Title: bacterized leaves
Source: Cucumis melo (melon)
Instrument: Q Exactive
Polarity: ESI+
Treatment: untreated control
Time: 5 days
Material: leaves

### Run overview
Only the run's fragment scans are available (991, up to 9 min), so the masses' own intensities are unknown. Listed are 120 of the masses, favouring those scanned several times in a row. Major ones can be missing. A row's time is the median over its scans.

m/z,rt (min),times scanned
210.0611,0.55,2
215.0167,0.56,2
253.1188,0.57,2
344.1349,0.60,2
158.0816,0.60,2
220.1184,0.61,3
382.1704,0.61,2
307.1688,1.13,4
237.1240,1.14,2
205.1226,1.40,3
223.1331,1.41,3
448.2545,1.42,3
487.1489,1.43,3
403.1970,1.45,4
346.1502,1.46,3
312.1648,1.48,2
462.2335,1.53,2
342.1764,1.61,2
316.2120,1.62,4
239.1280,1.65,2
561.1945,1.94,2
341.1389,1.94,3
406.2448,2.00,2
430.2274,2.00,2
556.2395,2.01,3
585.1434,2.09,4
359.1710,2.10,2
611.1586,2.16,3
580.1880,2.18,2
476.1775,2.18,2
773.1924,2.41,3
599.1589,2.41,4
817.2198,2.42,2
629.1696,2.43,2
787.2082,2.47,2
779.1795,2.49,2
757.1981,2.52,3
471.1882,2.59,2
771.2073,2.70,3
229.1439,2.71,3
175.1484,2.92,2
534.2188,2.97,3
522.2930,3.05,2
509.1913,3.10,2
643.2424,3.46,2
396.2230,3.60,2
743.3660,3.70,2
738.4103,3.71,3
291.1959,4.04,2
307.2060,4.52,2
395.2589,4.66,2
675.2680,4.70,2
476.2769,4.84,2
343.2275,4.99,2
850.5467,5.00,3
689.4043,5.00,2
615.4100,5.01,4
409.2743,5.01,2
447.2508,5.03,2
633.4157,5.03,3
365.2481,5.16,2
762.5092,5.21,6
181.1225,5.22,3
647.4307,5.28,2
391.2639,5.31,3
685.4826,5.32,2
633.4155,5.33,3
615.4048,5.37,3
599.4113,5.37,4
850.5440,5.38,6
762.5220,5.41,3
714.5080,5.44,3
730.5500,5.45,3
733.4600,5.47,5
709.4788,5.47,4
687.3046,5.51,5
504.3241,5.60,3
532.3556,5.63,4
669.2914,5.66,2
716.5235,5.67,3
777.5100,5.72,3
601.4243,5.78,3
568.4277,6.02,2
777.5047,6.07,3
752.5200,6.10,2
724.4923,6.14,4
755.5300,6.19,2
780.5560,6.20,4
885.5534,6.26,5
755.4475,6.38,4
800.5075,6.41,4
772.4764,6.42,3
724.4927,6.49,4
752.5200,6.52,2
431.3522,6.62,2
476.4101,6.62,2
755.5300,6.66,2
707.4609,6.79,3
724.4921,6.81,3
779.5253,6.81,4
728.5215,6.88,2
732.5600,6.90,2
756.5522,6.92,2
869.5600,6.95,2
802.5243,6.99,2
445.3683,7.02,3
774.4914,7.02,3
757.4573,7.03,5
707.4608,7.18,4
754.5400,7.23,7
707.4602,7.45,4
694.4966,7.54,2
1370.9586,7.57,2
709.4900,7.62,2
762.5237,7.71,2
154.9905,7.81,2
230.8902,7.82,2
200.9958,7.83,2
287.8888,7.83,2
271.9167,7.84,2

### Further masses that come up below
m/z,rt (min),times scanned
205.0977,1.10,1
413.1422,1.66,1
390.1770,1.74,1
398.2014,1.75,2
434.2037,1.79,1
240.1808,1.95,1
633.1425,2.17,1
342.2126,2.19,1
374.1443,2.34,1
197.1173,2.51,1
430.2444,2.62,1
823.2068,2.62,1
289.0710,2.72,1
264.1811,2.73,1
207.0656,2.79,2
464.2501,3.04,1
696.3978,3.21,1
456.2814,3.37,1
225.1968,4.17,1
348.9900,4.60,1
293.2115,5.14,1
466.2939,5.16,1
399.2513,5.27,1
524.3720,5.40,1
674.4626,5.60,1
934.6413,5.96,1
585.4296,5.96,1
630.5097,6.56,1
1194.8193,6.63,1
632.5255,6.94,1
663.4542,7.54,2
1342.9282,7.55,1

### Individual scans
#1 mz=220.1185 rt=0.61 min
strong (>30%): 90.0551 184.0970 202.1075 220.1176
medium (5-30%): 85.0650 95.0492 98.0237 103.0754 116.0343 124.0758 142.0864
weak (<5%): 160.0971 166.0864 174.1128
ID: pantothenic acid, C9H17NO5, [M+H]+, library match (level 2). SMILES OCC(C)(C)C(O)C(=O)NCCC(=O)O. (Organic oxygen compounds / Organooxygen compounds)

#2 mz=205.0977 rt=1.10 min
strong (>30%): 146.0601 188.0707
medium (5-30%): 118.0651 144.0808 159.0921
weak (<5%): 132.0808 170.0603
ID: Peaks explained: 188.0707 C11H10NO2+, 159.0921 C10H11N2+, 146.0601 C9H8NO+, 144.0808 C10H10N+, 132.0808 C9H10N+, 118.0651 C8H8N+. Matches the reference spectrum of Tryptophan. Formula C11H12N2O2, ion [M+H]+, structure NC(Cc1c[nH]c2ccccc12)C(=O)O. Could also be O=C(O)CNCc1c[nH]c2ccccc12. Belongs to Organoheterocyclic compounds > Indoles and derivatives.

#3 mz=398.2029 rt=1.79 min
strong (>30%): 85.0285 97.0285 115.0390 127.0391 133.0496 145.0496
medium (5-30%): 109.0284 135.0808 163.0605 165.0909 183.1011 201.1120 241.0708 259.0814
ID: Assigned ions: 145.0496 C6H9O4+, 85.0285 C4H5O2+. [M+NH4]+ of C16H28O10; a weak lead is C=C(C)CCOC1OC(COC2OCC(O)C(O)C2O)C(O)C(O)C1O or something close to it. (p = 0.52). Likely class: Fatty Acyls.
Chance of each structure for C16H28O10 [M+NH4]+: C=C(C)CCOC1OC(COC2OCC(O)C(O)C2O)C(O)C(O)C1O, p=0.08; C=C(C)CCOC1OC(COC2OC(CO)C(O)C2O)C(O)C(O)C1O, p=0.05; CCC=CCOC1OC(COC2OCC(O)C(O)C2O)C(O)C(O)C1O, p=0.05; other, p=0.82

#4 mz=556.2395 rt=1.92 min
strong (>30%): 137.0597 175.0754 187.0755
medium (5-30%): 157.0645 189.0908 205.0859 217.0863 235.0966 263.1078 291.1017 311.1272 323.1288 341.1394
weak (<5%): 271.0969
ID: Fragments: 187.0755 C12H11O2+, 175.0754 C11H11O2+, 137.0597 C8H9O2+. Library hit: COc1cc(C(O)C2COC(c3ccc(OC4OC(CO)C(O)C(O)C4O)c(OC)c3)C2CO)ccc1O; C26H34O12; [M+NH4]+. No standard was run, so an isomer is possible. Compound class: Lignans, neolignans and related compounds > Lignan glycosides.

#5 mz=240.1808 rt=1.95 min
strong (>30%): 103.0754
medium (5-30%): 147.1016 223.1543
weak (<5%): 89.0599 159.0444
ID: Fragments: 223.1543 C10H23O5+, 147.1016 C7H15O3+, 103.0754 C5H11O2+. C10H22O5, seen as [M+NH4]+; assigned to Tetraglyme, COCCOCCOCCOCCOC. (p = 0.97). Likely class: Organooxygen compounds.
Chance of each structure for C10H22O5 [M+NH4]+: Tetraglyme, COCCOCCOCCOCCOC, p=0.97; other, p=0.03

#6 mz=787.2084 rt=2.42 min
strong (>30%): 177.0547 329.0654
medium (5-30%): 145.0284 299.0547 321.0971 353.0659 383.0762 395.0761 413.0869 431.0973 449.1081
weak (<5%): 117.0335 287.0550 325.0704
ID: Fragment formulas: 329.0654 C17H13O7+, 177.0547 C10H9O3+. COc1cc(C=CC(=O)OCC2OC(OC3C(c4c(O)cc5oc(-c6ccc(O)c(O)c6)cc(=O)c5c4O)OC(CO)C(O)C3O)C(O)C(O)C2O)ccc1O or a close isomer (C37H38O19, [M+H]+). (p = 0.99). Likely class: Flavonoids.
Chance of each structure for C37H38O19 [M+H]+: COc1cc(C=CC(=O)OCC2OC(OC3C(c4c(O)cc5oc(-c6ccc(O)c(O)c6)cc(=O)c5c4O)OC(CO)C(O)C3O)C(O)C(O)C2O)ccc1O, p=0.19; 7-O-(6-feruoylglucosyl)isoorientin, COc1cc(C=CC(=O)OCC2OC(Oc3cc4oc(-c5ccc(O)c(O)c5)cc(=O)c4c(O)c3C3OC(CO)C(O)C(O)C3O)C(O)C(O)C2O)ccc1O, p=0.08; other, p=0.73

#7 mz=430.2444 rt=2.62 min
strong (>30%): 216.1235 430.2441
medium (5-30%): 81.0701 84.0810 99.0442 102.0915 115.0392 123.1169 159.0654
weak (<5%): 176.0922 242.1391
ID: [M+H]+ of C21H35NO8, probably COC(=O)CCC(=O)OCCN1C(C)(C)CC(OC(=O)CCC(=O)OC)CC1(C)C. (p = 0.78). Likely class: Carboxylic acids and derivatives.
Chance of each structure for C21H35NO8 [M+H]+: COC(=O)CCC(=O)OCCN1C(C)(C)CC(OC(=O)CCC(=O)OC)CC1(C)C, p=0.78; other, p=0.22

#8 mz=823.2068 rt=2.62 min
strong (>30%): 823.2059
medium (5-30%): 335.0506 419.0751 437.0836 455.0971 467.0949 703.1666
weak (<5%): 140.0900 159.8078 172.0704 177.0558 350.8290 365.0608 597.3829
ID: Assigned ions: 467.0949 C22H20NaO10+, 437.0836 C21H18NaO9+. [M+Na]+ of C38H40O19; a weak lead is 6'''-O-Sinapoylsaponarin, COc1cc(C=CC(=O)OCC2OC(Oc3cc4oc(-c5ccc(O)cc5)cc(=O)c4c(O)c3C3OC(CO)C(O)C(O)C3O)C(O)C(O)C2O)cc(OC)c1O or something close to it. (p = 0.52). Likely class: Flavonoids.
Chance of each structure for C38H40O19 [M+Na]+: 6'''-O-Sinapoylsaponarin, COc1cc(C=CC(=O)OCC2OC(Oc3cc4oc(-c5ccc(O)cc5)cc(=O)c4c(O)c3C3OC(CO)C(O)C(O)C3O)C(O)C(O)C2O)cc(OC)c1O, p=0.09; 2''-O-(6-sinapoylglucosyl)isovitexin, COc1cc(C=CC(=O)OCC2OC(OC3C(c4c(O)cc5oc(-c6ccc(O)cc6)cc(=O)c5c4O)OC(CO)C(O)C3O)C(O)C(O)C2O)cc(OC)c1O, p=0.06; other, p=0.85

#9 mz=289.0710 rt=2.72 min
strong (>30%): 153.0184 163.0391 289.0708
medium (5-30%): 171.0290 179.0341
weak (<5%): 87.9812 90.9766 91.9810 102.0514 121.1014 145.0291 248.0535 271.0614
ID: Fragment formulas: 171.0290 C7H7O5+, 163.0391 C9H7O3+, 153.0184 C7H5O4+. Likely Eriodictyol, O=C1CC(c2ccc(O)c(O)c2)Oc2cc(O)cc(O)c21 or a close isomer (C15H12O6, [M+H]+). (p = 0.88). Likely class: Linear 1,3-diarylpropanoids.
Chance of each structure for C15H12O6 [M+H]+: Eriodictyol, O=C1CC(c2ccc(O)c(O)c2)Oc2cc(O)cc(O)c21, p=0.46; 2',3,4,4',6'-pentahydroxychalcone, O=C(C=Cc1ccc(O)c(O)c1)c1c(O)cc(O)cc1O, p=0.22; other, p=0.32

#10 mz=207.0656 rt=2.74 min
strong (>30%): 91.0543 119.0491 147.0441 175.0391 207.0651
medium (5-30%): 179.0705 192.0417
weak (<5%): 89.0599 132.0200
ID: Fragments: 175.0391 C10H7O3+, 147.0441 C9H7O2+, 119.0491 C8H7O+, 91.0543 C7H7+. Level 2: Sinapic acid | C11H12O5 | [M+H-H2O]+ | COc1cc(C=CC(=O)O)cc(OC)c1O. Class: Cinnamic acids and derivatives.

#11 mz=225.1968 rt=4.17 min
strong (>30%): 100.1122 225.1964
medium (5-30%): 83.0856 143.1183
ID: Assigned product ions: 143.1183 C7H15N2O+, 100.1122 C6H14N+, 83.0856 C6H11+. C13H24N2O, seen as [M+H]+; assigned to Dicyclohexylurea, O=C(NC1CCCCC1)NC1CCCCC1. (p = 0.98). Likely class: Organic carbonic acids and derivatives.
Chance of each structure for C13H24N2O [M+H]+: Dicyclohexylurea, O=C(NC1CCCCC1)NC1CCCCC1, p=0.98; other, p=0.02

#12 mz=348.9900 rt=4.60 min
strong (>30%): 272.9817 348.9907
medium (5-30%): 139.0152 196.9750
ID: Likely Tris(1-chloro-2-propyl)phosphate, CC(CCl)OP(=O)(OC(C)CCl)OC(C)CCl or a close isomer (C9H18Cl3O4P, [M+Na]+). (p = 0.76). Likely class: Organic phosphoric acids and derivatives.
Chance of each structure for C9H18Cl3O4P [M+Na]+: Tris(1-chloro-2-propyl)phosphate, CC(CCl)OP(=O)(OC(C)CCl)OC(C)CCl, p=0.48; Tris(3-chloropropyl) phosphate, O=P(OCCCCl)(OCCCCl)OCCCCl, p=0.07; bis(1-chloropropan-2-yl) 2-chloropropyl phosphate, CC(Cl)COP(=O)(OC(C)CCl)OC(C)CCl, p=0.06; Tris(2-chloropropyl) phosphate, CC(Cl)COP(=O)(OCC(C)Cl)OCC(C)Cl, p=0.06; other, p=0.33

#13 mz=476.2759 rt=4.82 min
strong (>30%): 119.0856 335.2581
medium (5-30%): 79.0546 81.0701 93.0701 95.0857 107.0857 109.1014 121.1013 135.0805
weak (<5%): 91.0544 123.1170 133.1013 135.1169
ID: Assigned product ions: 335.2581 C21H35O3+, 119.0856 C9H11+. LPE 18:3, C23H42NO7P, [M+H]+; lysophosphatidylethanolamine by its class-specific fragments.

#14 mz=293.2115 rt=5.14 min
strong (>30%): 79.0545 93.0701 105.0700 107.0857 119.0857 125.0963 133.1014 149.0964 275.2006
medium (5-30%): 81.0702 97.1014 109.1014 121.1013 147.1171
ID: Mass differences fit H2O to 275.2006. Fragments: 275.2006 C18H27O2+, 149.0964 C10H13O+, 107.0857 C8H11+. Tentatively the lipid FA 18:4;O (C18H28O3, [M+H]+). (p = 0.54)

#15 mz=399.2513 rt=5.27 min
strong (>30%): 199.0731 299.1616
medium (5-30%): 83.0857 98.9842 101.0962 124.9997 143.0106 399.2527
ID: Fragments: 299.1616 C12H28O6P+, 199.0731 C6H16O5P+, 101.0962 C6H13O+. Level 2: Tri(butoxyethyl)phosphate | C18H39O7P | [M+H]+ | C(COCCCC)OP(=O)(OCCOCCCC)OCCOCCCC. (Organic phosphoric acids and derivatives)

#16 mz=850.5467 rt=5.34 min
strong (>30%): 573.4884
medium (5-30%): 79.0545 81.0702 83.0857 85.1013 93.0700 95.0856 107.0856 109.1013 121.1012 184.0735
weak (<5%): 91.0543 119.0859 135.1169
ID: Fragments: 573.4884 C37H65O4+, 95.0856 C7H11+, 93.0700 C7H9+, 81.0702 C6H9+. Lipid: PI 34:3 (C43H77O13P, [M+NH4]+).

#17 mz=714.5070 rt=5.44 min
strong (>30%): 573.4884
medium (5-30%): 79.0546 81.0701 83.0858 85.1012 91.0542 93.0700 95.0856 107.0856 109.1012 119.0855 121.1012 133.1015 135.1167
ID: Assigned product ions: 573.4884 C37H65O4+, 121.1012 C9H13+, 109.1012 C8H13+, 95.0856 C7H11+, 93.0700 C7H9+, 81.0701 C6H9+. Level 3: PE 34:3 | C39H72NO8P | [M+H]+. Sum composition; the individual chains are not resolved.

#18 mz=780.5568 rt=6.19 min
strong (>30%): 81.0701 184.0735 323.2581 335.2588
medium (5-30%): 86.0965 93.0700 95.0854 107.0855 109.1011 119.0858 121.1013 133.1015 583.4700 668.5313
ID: Peaks explained: 335.2588 C21H35O3+, 184.0735 C5H15NO4P+. Fragments are those of a phosphatidylcholine. Mass fits PC 36:5, C44H78NO8P, as [M+H]+.

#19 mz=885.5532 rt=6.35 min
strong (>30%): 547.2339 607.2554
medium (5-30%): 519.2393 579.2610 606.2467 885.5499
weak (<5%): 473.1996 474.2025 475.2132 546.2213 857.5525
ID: Fragments: 607.2554 C35H35N4O6+, 579.2610 C34H35N4O5+, 547.2339 C33H31N4O4+, 519.2393 C32H31N4O3+. [M+H]+ of C55H72N4O6; a weak lead is Pheophytin-b, C=Cc1c(C)c2cc3nc(c4c5[nH]c(cc6nc(cc1[nH]2)C(C=O)=C6CC)c(C)c5C(=O)C4C(=O)OC)C(CCC(=O)OCC=C(C)CCCC(C)CCCC(C)CCCC(C)C)C3C or something close to it. (p = 0.66) Likely class: Tetrapyrroles and derivatives.

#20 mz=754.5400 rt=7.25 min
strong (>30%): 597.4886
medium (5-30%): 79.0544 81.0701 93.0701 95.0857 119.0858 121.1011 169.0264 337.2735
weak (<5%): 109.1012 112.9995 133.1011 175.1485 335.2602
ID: Probably PA 39:5, C42H73O8P, as [M+NH4]+. (p = 0.81)

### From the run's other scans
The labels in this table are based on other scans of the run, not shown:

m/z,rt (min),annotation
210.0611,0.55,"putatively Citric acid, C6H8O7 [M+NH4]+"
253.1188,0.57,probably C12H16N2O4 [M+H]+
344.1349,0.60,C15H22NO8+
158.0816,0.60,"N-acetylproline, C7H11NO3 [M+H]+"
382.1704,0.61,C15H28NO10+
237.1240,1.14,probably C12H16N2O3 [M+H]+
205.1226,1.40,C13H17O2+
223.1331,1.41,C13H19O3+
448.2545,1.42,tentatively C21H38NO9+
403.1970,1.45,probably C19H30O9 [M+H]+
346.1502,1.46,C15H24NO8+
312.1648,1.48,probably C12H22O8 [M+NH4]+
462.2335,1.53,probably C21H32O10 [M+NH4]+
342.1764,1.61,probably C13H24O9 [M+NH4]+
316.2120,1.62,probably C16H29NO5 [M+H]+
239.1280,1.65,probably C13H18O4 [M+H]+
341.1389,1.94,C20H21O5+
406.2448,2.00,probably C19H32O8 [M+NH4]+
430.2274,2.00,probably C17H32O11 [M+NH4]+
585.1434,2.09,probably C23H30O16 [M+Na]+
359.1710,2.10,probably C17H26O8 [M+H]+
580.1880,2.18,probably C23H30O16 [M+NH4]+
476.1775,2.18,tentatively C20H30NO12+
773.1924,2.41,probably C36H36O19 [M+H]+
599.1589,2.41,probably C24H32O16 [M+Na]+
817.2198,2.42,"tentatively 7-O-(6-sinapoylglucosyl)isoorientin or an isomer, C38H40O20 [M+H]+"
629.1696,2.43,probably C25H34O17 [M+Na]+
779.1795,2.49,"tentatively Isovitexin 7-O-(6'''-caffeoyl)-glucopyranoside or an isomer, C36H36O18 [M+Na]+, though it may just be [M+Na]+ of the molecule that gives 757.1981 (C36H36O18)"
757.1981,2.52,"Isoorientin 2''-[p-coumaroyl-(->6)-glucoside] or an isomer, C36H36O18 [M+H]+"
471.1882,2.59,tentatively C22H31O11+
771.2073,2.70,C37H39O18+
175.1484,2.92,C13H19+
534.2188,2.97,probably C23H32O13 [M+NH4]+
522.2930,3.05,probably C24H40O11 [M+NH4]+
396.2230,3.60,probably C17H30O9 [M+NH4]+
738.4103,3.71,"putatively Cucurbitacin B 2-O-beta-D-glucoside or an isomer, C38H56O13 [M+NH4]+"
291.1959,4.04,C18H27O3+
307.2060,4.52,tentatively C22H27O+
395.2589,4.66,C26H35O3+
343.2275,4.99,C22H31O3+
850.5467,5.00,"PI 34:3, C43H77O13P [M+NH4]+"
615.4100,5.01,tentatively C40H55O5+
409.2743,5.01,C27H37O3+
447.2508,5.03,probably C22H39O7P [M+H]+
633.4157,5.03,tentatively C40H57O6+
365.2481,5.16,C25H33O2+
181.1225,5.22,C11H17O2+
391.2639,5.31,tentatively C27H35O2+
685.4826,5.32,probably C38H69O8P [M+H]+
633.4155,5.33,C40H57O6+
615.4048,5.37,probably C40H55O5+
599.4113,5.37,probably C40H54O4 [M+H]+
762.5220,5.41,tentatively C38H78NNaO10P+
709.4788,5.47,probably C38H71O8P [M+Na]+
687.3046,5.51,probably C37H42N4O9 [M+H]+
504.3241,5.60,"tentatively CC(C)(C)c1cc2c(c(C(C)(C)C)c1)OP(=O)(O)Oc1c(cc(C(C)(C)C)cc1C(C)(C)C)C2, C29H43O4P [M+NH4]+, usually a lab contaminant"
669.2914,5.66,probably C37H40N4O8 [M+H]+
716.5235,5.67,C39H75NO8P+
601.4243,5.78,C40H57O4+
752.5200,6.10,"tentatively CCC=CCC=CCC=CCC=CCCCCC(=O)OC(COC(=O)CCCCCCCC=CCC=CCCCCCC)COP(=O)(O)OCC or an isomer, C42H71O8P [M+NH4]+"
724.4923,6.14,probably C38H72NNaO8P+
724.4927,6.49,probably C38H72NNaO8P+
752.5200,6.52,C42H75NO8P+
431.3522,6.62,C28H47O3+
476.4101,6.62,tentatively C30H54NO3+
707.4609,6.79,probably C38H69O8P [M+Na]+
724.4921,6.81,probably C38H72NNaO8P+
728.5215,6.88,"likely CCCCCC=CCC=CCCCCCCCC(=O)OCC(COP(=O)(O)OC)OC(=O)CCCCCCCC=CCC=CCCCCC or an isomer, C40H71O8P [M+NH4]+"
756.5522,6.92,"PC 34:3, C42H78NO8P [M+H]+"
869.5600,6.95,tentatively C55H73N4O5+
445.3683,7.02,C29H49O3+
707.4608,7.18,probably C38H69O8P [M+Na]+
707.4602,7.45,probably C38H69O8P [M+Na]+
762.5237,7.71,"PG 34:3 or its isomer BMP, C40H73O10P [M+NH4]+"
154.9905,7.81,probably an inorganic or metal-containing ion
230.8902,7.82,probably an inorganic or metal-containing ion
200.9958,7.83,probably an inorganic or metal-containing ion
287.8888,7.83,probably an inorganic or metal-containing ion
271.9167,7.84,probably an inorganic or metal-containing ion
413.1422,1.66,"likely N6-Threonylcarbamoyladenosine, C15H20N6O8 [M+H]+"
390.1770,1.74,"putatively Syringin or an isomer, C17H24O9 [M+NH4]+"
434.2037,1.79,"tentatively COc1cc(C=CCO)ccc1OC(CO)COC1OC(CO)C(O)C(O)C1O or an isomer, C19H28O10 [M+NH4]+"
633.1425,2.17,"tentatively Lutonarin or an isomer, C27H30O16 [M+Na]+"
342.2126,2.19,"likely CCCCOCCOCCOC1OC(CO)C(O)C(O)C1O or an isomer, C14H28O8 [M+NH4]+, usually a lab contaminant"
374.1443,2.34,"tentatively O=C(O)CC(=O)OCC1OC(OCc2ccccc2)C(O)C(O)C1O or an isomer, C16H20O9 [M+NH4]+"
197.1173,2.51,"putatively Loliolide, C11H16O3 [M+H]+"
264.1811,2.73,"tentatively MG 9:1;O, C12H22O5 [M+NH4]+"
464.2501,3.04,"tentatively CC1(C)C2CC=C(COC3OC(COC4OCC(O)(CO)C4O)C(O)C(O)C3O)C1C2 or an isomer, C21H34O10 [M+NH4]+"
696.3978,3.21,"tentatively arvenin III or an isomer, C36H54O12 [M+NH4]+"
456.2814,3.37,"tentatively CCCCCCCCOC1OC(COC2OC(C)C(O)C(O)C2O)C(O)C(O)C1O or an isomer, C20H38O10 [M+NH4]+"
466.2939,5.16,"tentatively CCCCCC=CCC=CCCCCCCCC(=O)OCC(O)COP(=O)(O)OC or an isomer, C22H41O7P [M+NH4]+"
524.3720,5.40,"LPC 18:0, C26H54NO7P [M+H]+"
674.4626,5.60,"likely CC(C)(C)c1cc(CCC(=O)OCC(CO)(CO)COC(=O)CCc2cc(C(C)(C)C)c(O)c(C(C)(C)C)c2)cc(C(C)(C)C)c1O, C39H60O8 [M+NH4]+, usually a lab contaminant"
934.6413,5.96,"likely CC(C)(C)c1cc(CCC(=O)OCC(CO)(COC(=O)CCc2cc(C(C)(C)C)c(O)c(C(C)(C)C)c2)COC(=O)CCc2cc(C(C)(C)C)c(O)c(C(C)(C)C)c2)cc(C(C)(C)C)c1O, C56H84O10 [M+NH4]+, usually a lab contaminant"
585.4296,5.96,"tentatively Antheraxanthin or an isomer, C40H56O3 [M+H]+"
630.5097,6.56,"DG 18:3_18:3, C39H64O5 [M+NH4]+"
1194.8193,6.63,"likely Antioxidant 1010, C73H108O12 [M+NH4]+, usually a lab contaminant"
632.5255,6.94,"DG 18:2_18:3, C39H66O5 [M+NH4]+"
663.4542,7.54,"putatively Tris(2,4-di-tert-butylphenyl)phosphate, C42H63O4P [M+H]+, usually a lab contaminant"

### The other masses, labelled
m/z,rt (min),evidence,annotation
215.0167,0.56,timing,probably [M+Na]+ of the molecule that gives 210.0611 (putatively Citric acid)
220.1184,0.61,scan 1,"putatively pantothenic acid, C9H17NO5 [M+H]+"
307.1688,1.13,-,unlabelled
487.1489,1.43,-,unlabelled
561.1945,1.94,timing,probably [M+Na]+ of the molecule that gives 556.2395 (C26H34O12)
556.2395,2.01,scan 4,"putatively COc1cc(C(O)C2COC(c3ccc(OC4OC(CO)C(O)C(O)C4O)c(OC)c3)C2CO)ccc1O or an isomer, C26H34O12 [M+NH4]+"
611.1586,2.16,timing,probably [M+H]+ of the molecule that gives 633.1425 (tentatively Lutonarin or an isomer)
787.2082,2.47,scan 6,"COc1cc(C=CC(=O)OCC2OC(OC3C(c4c(O)cc5oc(-c6ccc(O)c(O)c6)cc(=O)c5c4O)OC(CO)C(O)C3O)C(O)C(O)C2O)ccc1O or an isomer, C37H38O19 [M+H]+"
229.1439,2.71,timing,probably [M+H-H2O]+ of the molecule that gives 264.1811 (tentatively MG 9:1;O)
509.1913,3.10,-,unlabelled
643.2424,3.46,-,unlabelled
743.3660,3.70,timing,probably [M+Na]+ of the molecule that gives 738.4103 (putatively Cucurbitacin B 2-O-beta-D-glucoside or an isomer)
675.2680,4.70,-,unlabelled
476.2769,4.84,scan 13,"LPE 18:3, C23H42NO7P [M+H]+"
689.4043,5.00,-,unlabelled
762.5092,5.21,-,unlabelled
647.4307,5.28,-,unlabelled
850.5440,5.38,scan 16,"PI 34:3, C43H77O13P [M+NH4]+"
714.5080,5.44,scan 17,"PE 34:3, C39H72NO8P [M+H]+"
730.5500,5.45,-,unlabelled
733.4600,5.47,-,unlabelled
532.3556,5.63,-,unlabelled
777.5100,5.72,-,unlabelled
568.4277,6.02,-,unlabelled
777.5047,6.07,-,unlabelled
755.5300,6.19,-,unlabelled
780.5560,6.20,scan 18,"PC 36:5, C44H78NO8P [M+H]+"
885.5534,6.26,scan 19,"tentatively Pheophytin-b or an isomer, C55H72N4O6 [M+H]+"
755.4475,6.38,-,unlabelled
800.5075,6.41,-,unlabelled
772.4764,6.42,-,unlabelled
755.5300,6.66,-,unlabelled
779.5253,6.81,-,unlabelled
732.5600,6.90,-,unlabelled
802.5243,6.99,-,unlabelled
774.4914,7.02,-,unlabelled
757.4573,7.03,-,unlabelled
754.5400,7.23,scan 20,"likely PA 39:5, C42H73O8P [M+NH4]+"
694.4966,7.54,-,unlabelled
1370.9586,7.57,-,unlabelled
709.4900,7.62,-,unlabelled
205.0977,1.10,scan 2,"putatively Tryptophan or an isomer, C11H12N2O2 [M+H]+"
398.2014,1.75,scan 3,"tentatively C=C(C)CCOC1OC(COC2OCC(O)C(O)C2O)C(O)C(O)C1O or an isomer, C16H28O10 [M+NH4]+"
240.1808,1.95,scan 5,"Tetraglyme, C10H22O5 [M+NH4]+, usually a lab contaminant"
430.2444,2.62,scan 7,"likely COC(=O)CCC(=O)OCCN1C(C)(C)CC(OC(=O)CCC(=O)OC)CC1(C)C, C21H35NO8 [M+H]+, usually a lab contaminant"
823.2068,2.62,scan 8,"tentatively 6'''-O-Sinapoylsaponarin or an isomer, C38H40O19 [M+Na]+"
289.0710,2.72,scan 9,"likely Eriodictyol or an isomer, C15H12O6 [M+H]+"
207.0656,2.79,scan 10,"putatively Sinapic acid, C11H12O5 [M+H-H2O]+"
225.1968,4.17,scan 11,"Dicyclohexylurea, C13H24N2O [M+H]+, usually a lab contaminant"
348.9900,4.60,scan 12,"likely Tris(1-chloro-2-propyl)phosphate or an isomer, C9H18Cl3O4P [M+Na]+, usually a lab contaminant"
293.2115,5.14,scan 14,"tentatively FA 18:4;O, C18H28O3 [M+H]+"
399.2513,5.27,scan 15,"putatively Tri(butoxyethyl)phosphate, C18H39O7P [M+H]+, usually a lab contaminant"
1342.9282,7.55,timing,"probably [2M+NH4]+ of the molecule that gives 663.4542 (putatively Tris(2,4-di-tert-butylphenyl)phosphate), usually a lab contaminant"

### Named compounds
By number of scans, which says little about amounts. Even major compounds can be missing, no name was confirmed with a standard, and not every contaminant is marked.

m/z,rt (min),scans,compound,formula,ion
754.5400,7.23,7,likely PA 39:5,C42H73O8P,[M+NH4]+
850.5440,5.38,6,PI 34:3,C43H77O13P,[M+NH4]+
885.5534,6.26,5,tentatively Pheophytin-b or an isomer,C55H72N4O6,[M+H]+
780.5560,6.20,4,PC 36:5,C44H78NO8P,[M+H]+
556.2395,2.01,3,putatively COc1cc(C(O)C2COC(c3ccc(OC4OC(CO)C(O)C(O)C4O)c(OC)c3)C2CO)ccc1O or an isomer,C26H34O12,[M+NH4]+
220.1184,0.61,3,putatively pantothenic acid,C9H17NO5,[M+H]+
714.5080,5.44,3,PE 34:3,C39H72NO8P,[M+H]+
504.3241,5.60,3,"tentatively CC(C)(C)c1cc2c(c(C(C)(C)C)c1)OP(=O)(O)Oc1c(cc(C(C)(C)C)cc1C(C)(C)C)C2, usually a lab contaminant",C29H43O4P,[M+NH4]+
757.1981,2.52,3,Isoorientin 2''-[p-coumaroyl-(->6)-glucoside] or an isomer,C36H36O18,[M+H]+
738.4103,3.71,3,putatively Cucurbitacin B 2-O-beta-D-glucoside or an isomer,C38H56O13,[M+NH4]+
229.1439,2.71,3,tentatively MG 9:1;O,C12H22O5,probably [M+H-H2O]+
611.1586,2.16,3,tentatively Lutonarin or an isomer,C27H30O16,probably [M+H]+
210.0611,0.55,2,putatively Citric acid,C6H8O7,[M+NH4]+
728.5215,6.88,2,likely CCCCCC=CCC=CCCCCCCCC(=O)OCC(COP(=O)(O)OC)OC(=O)CCCCCCCC=CCC=CCCCCC or an isomer,C40H71O8P,[M+NH4]+
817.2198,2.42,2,tentatively 7-O-(6-sinapoylglucosyl)isoorientin or an isomer,C38H40O20,[M+H]+
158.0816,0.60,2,N-acetylproline,C7H11NO3,[M+H]+
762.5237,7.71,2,PG 34:3 or its isomer BMP,C40H73O10P,[M+NH4]+
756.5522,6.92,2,PC 34:3,C42H78NO8P,[M+H]+
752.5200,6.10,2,tentatively CCC=CCC=CCC=CCC=CCCCCC(=O)OC(COC(=O)CCCCCCCC=CCC=CCCCCCC)COP(=O)(O)OCC or an isomer,C42H71O8P,[M+NH4]+
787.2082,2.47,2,COc1cc(C=CC(=O)OCC2OC(OC3C(c4c(O)cc5oc(-c6ccc(O)c(O)c6)cc(=O)c5c4O)OC(CO)C(O)C3O)C(O)C(O)C2O)ccc1O or an isomer,C37H38O19,[M+H]+
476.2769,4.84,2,LPE 18:3,C23H42NO7P,[M+H]+
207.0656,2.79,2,putatively Sinapic acid,C11H12O5,[M+H-H2O]+
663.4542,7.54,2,"putatively Tris(2,4-di-tert-butylphenyl)phosphate, usually a lab contaminant",C42H63O4P,[M+H]+
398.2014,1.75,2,tentatively C=C(C)CCOC1OC(COC2OCC(O)C(O)C2O)C(O)C(O)C1O or an isomer,C16H28O10,[M+NH4]+
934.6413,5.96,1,"likely CC(C)(C)c1cc(CCC(=O)OCC(CO)(COC(=O)CCc2cc(C(C)(C)C)c(O)c(C(C)(C)C)c2)COC(=O)CCc2cc(C(C)(C)C)c(O)c(C(C)(C)C)c2)cc(C(C)(C)C)c1O, usually a lab contaminant",C56H84O10,[M+NH4]+
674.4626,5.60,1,"likely CC(C)(C)c1cc(CCC(=O)OCC(CO)(CO)COC(=O)CCc2cc(C(C)(C)C)c(O)c(C(C)(C)C)c2)cc(C(C)(C)C)c1O, usually a lab contaminant",C39H60O8,[M+NH4]+
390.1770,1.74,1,putatively Syringin or an isomer,C17H24O9,[M+NH4]+
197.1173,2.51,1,putatively Loliolide,C11H16O3,[M+H]+
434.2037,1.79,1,tentatively COc1cc(C=CCO)ccc1OC(CO)COC1OC(CO)C(O)C(O)C1O or an isomer,C19H28O10,[M+NH4]+
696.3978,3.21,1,tentatively arvenin III or an isomer,C36H54O12,[M+NH4]+
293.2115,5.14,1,tentatively FA 18:4;O,C18H28O3,[M+H]+
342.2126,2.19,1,"likely CCCCOCCOCCOC1OC(CO)C(O)C(O)C1O or an isomer, usually a lab contaminant",C14H28O8,[M+NH4]+
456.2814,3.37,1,tentatively CCCCCCCCOC1OC(COC2OC(C)C(O)C(O)C2O)C(O)C(O)C1O or an isomer,C20H38O10,[M+NH4]+
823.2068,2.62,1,tentatively 6'''-O-Sinapoylsaponarin or an isomer,C38H40O19,[M+Na]+
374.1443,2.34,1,tentatively O=C(O)CC(=O)OCC1OC(OCc2ccccc2)C(O)C(O)C1O or an isomer,C16H20O9,[M+NH4]+
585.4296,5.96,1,tentatively Antheraxanthin or an isomer,C40H56O3,[M+H]+
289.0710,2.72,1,likely Eriodictyol or an isomer,C15H12O6,[M+H]+
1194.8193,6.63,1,"likely Antioxidant 1010, usually a lab contaminant",C73H108O12,[M+NH4]+
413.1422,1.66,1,likely N6-Threonylcarbamoyladenosine,C15H20N6O8,[M+H]+
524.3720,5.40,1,LPC 18:0,C26H54NO7P,[M+H]+
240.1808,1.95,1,"Tetraglyme, usually a lab contaminant",C10H22O5,[M+NH4]+
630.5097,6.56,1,DG 18:3_18:3,C39H64O5,[M+NH4]+
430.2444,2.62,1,"likely COC(=O)CCC(=O)OCCN1C(C)(C)CC(OC(=O)CCC(=O)OC)CC1(C)C, usually a lab contaminant",C21H35NO8,[M+H]+
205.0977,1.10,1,putatively Tryptophan or an isomer,C11H12N2O2,[M+H]+
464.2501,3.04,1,tentatively CC1(C)C2CC=C(COC3OC(COC4OCC(O)(CO)C4O)C(O)C(O)C3O)C1C2 or an isomer,C21H34O10,[M+NH4]+
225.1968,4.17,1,"Dicyclohexylurea, usually a lab contaminant",C13H24N2O,[M+H]+
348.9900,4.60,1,"likely Tris(1-chloro-2-propyl)phosphate or an isomer, usually a lab contaminant",C9H18Cl3O4P,[M+Na]+
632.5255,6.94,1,DG 18:2_18:3,C39H66O5,[M+NH4]+
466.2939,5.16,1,tentatively CCCCCC=CCC=CCCCCCCCC(=O)OCC(O)COP(=O)(O)OC or an isomer,C22H41O7P,[M+NH4]+
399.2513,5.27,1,"putatively Tri(butoxyethyl)phosphate, usually a lab contaminant",C18H39O7P,[M+H]+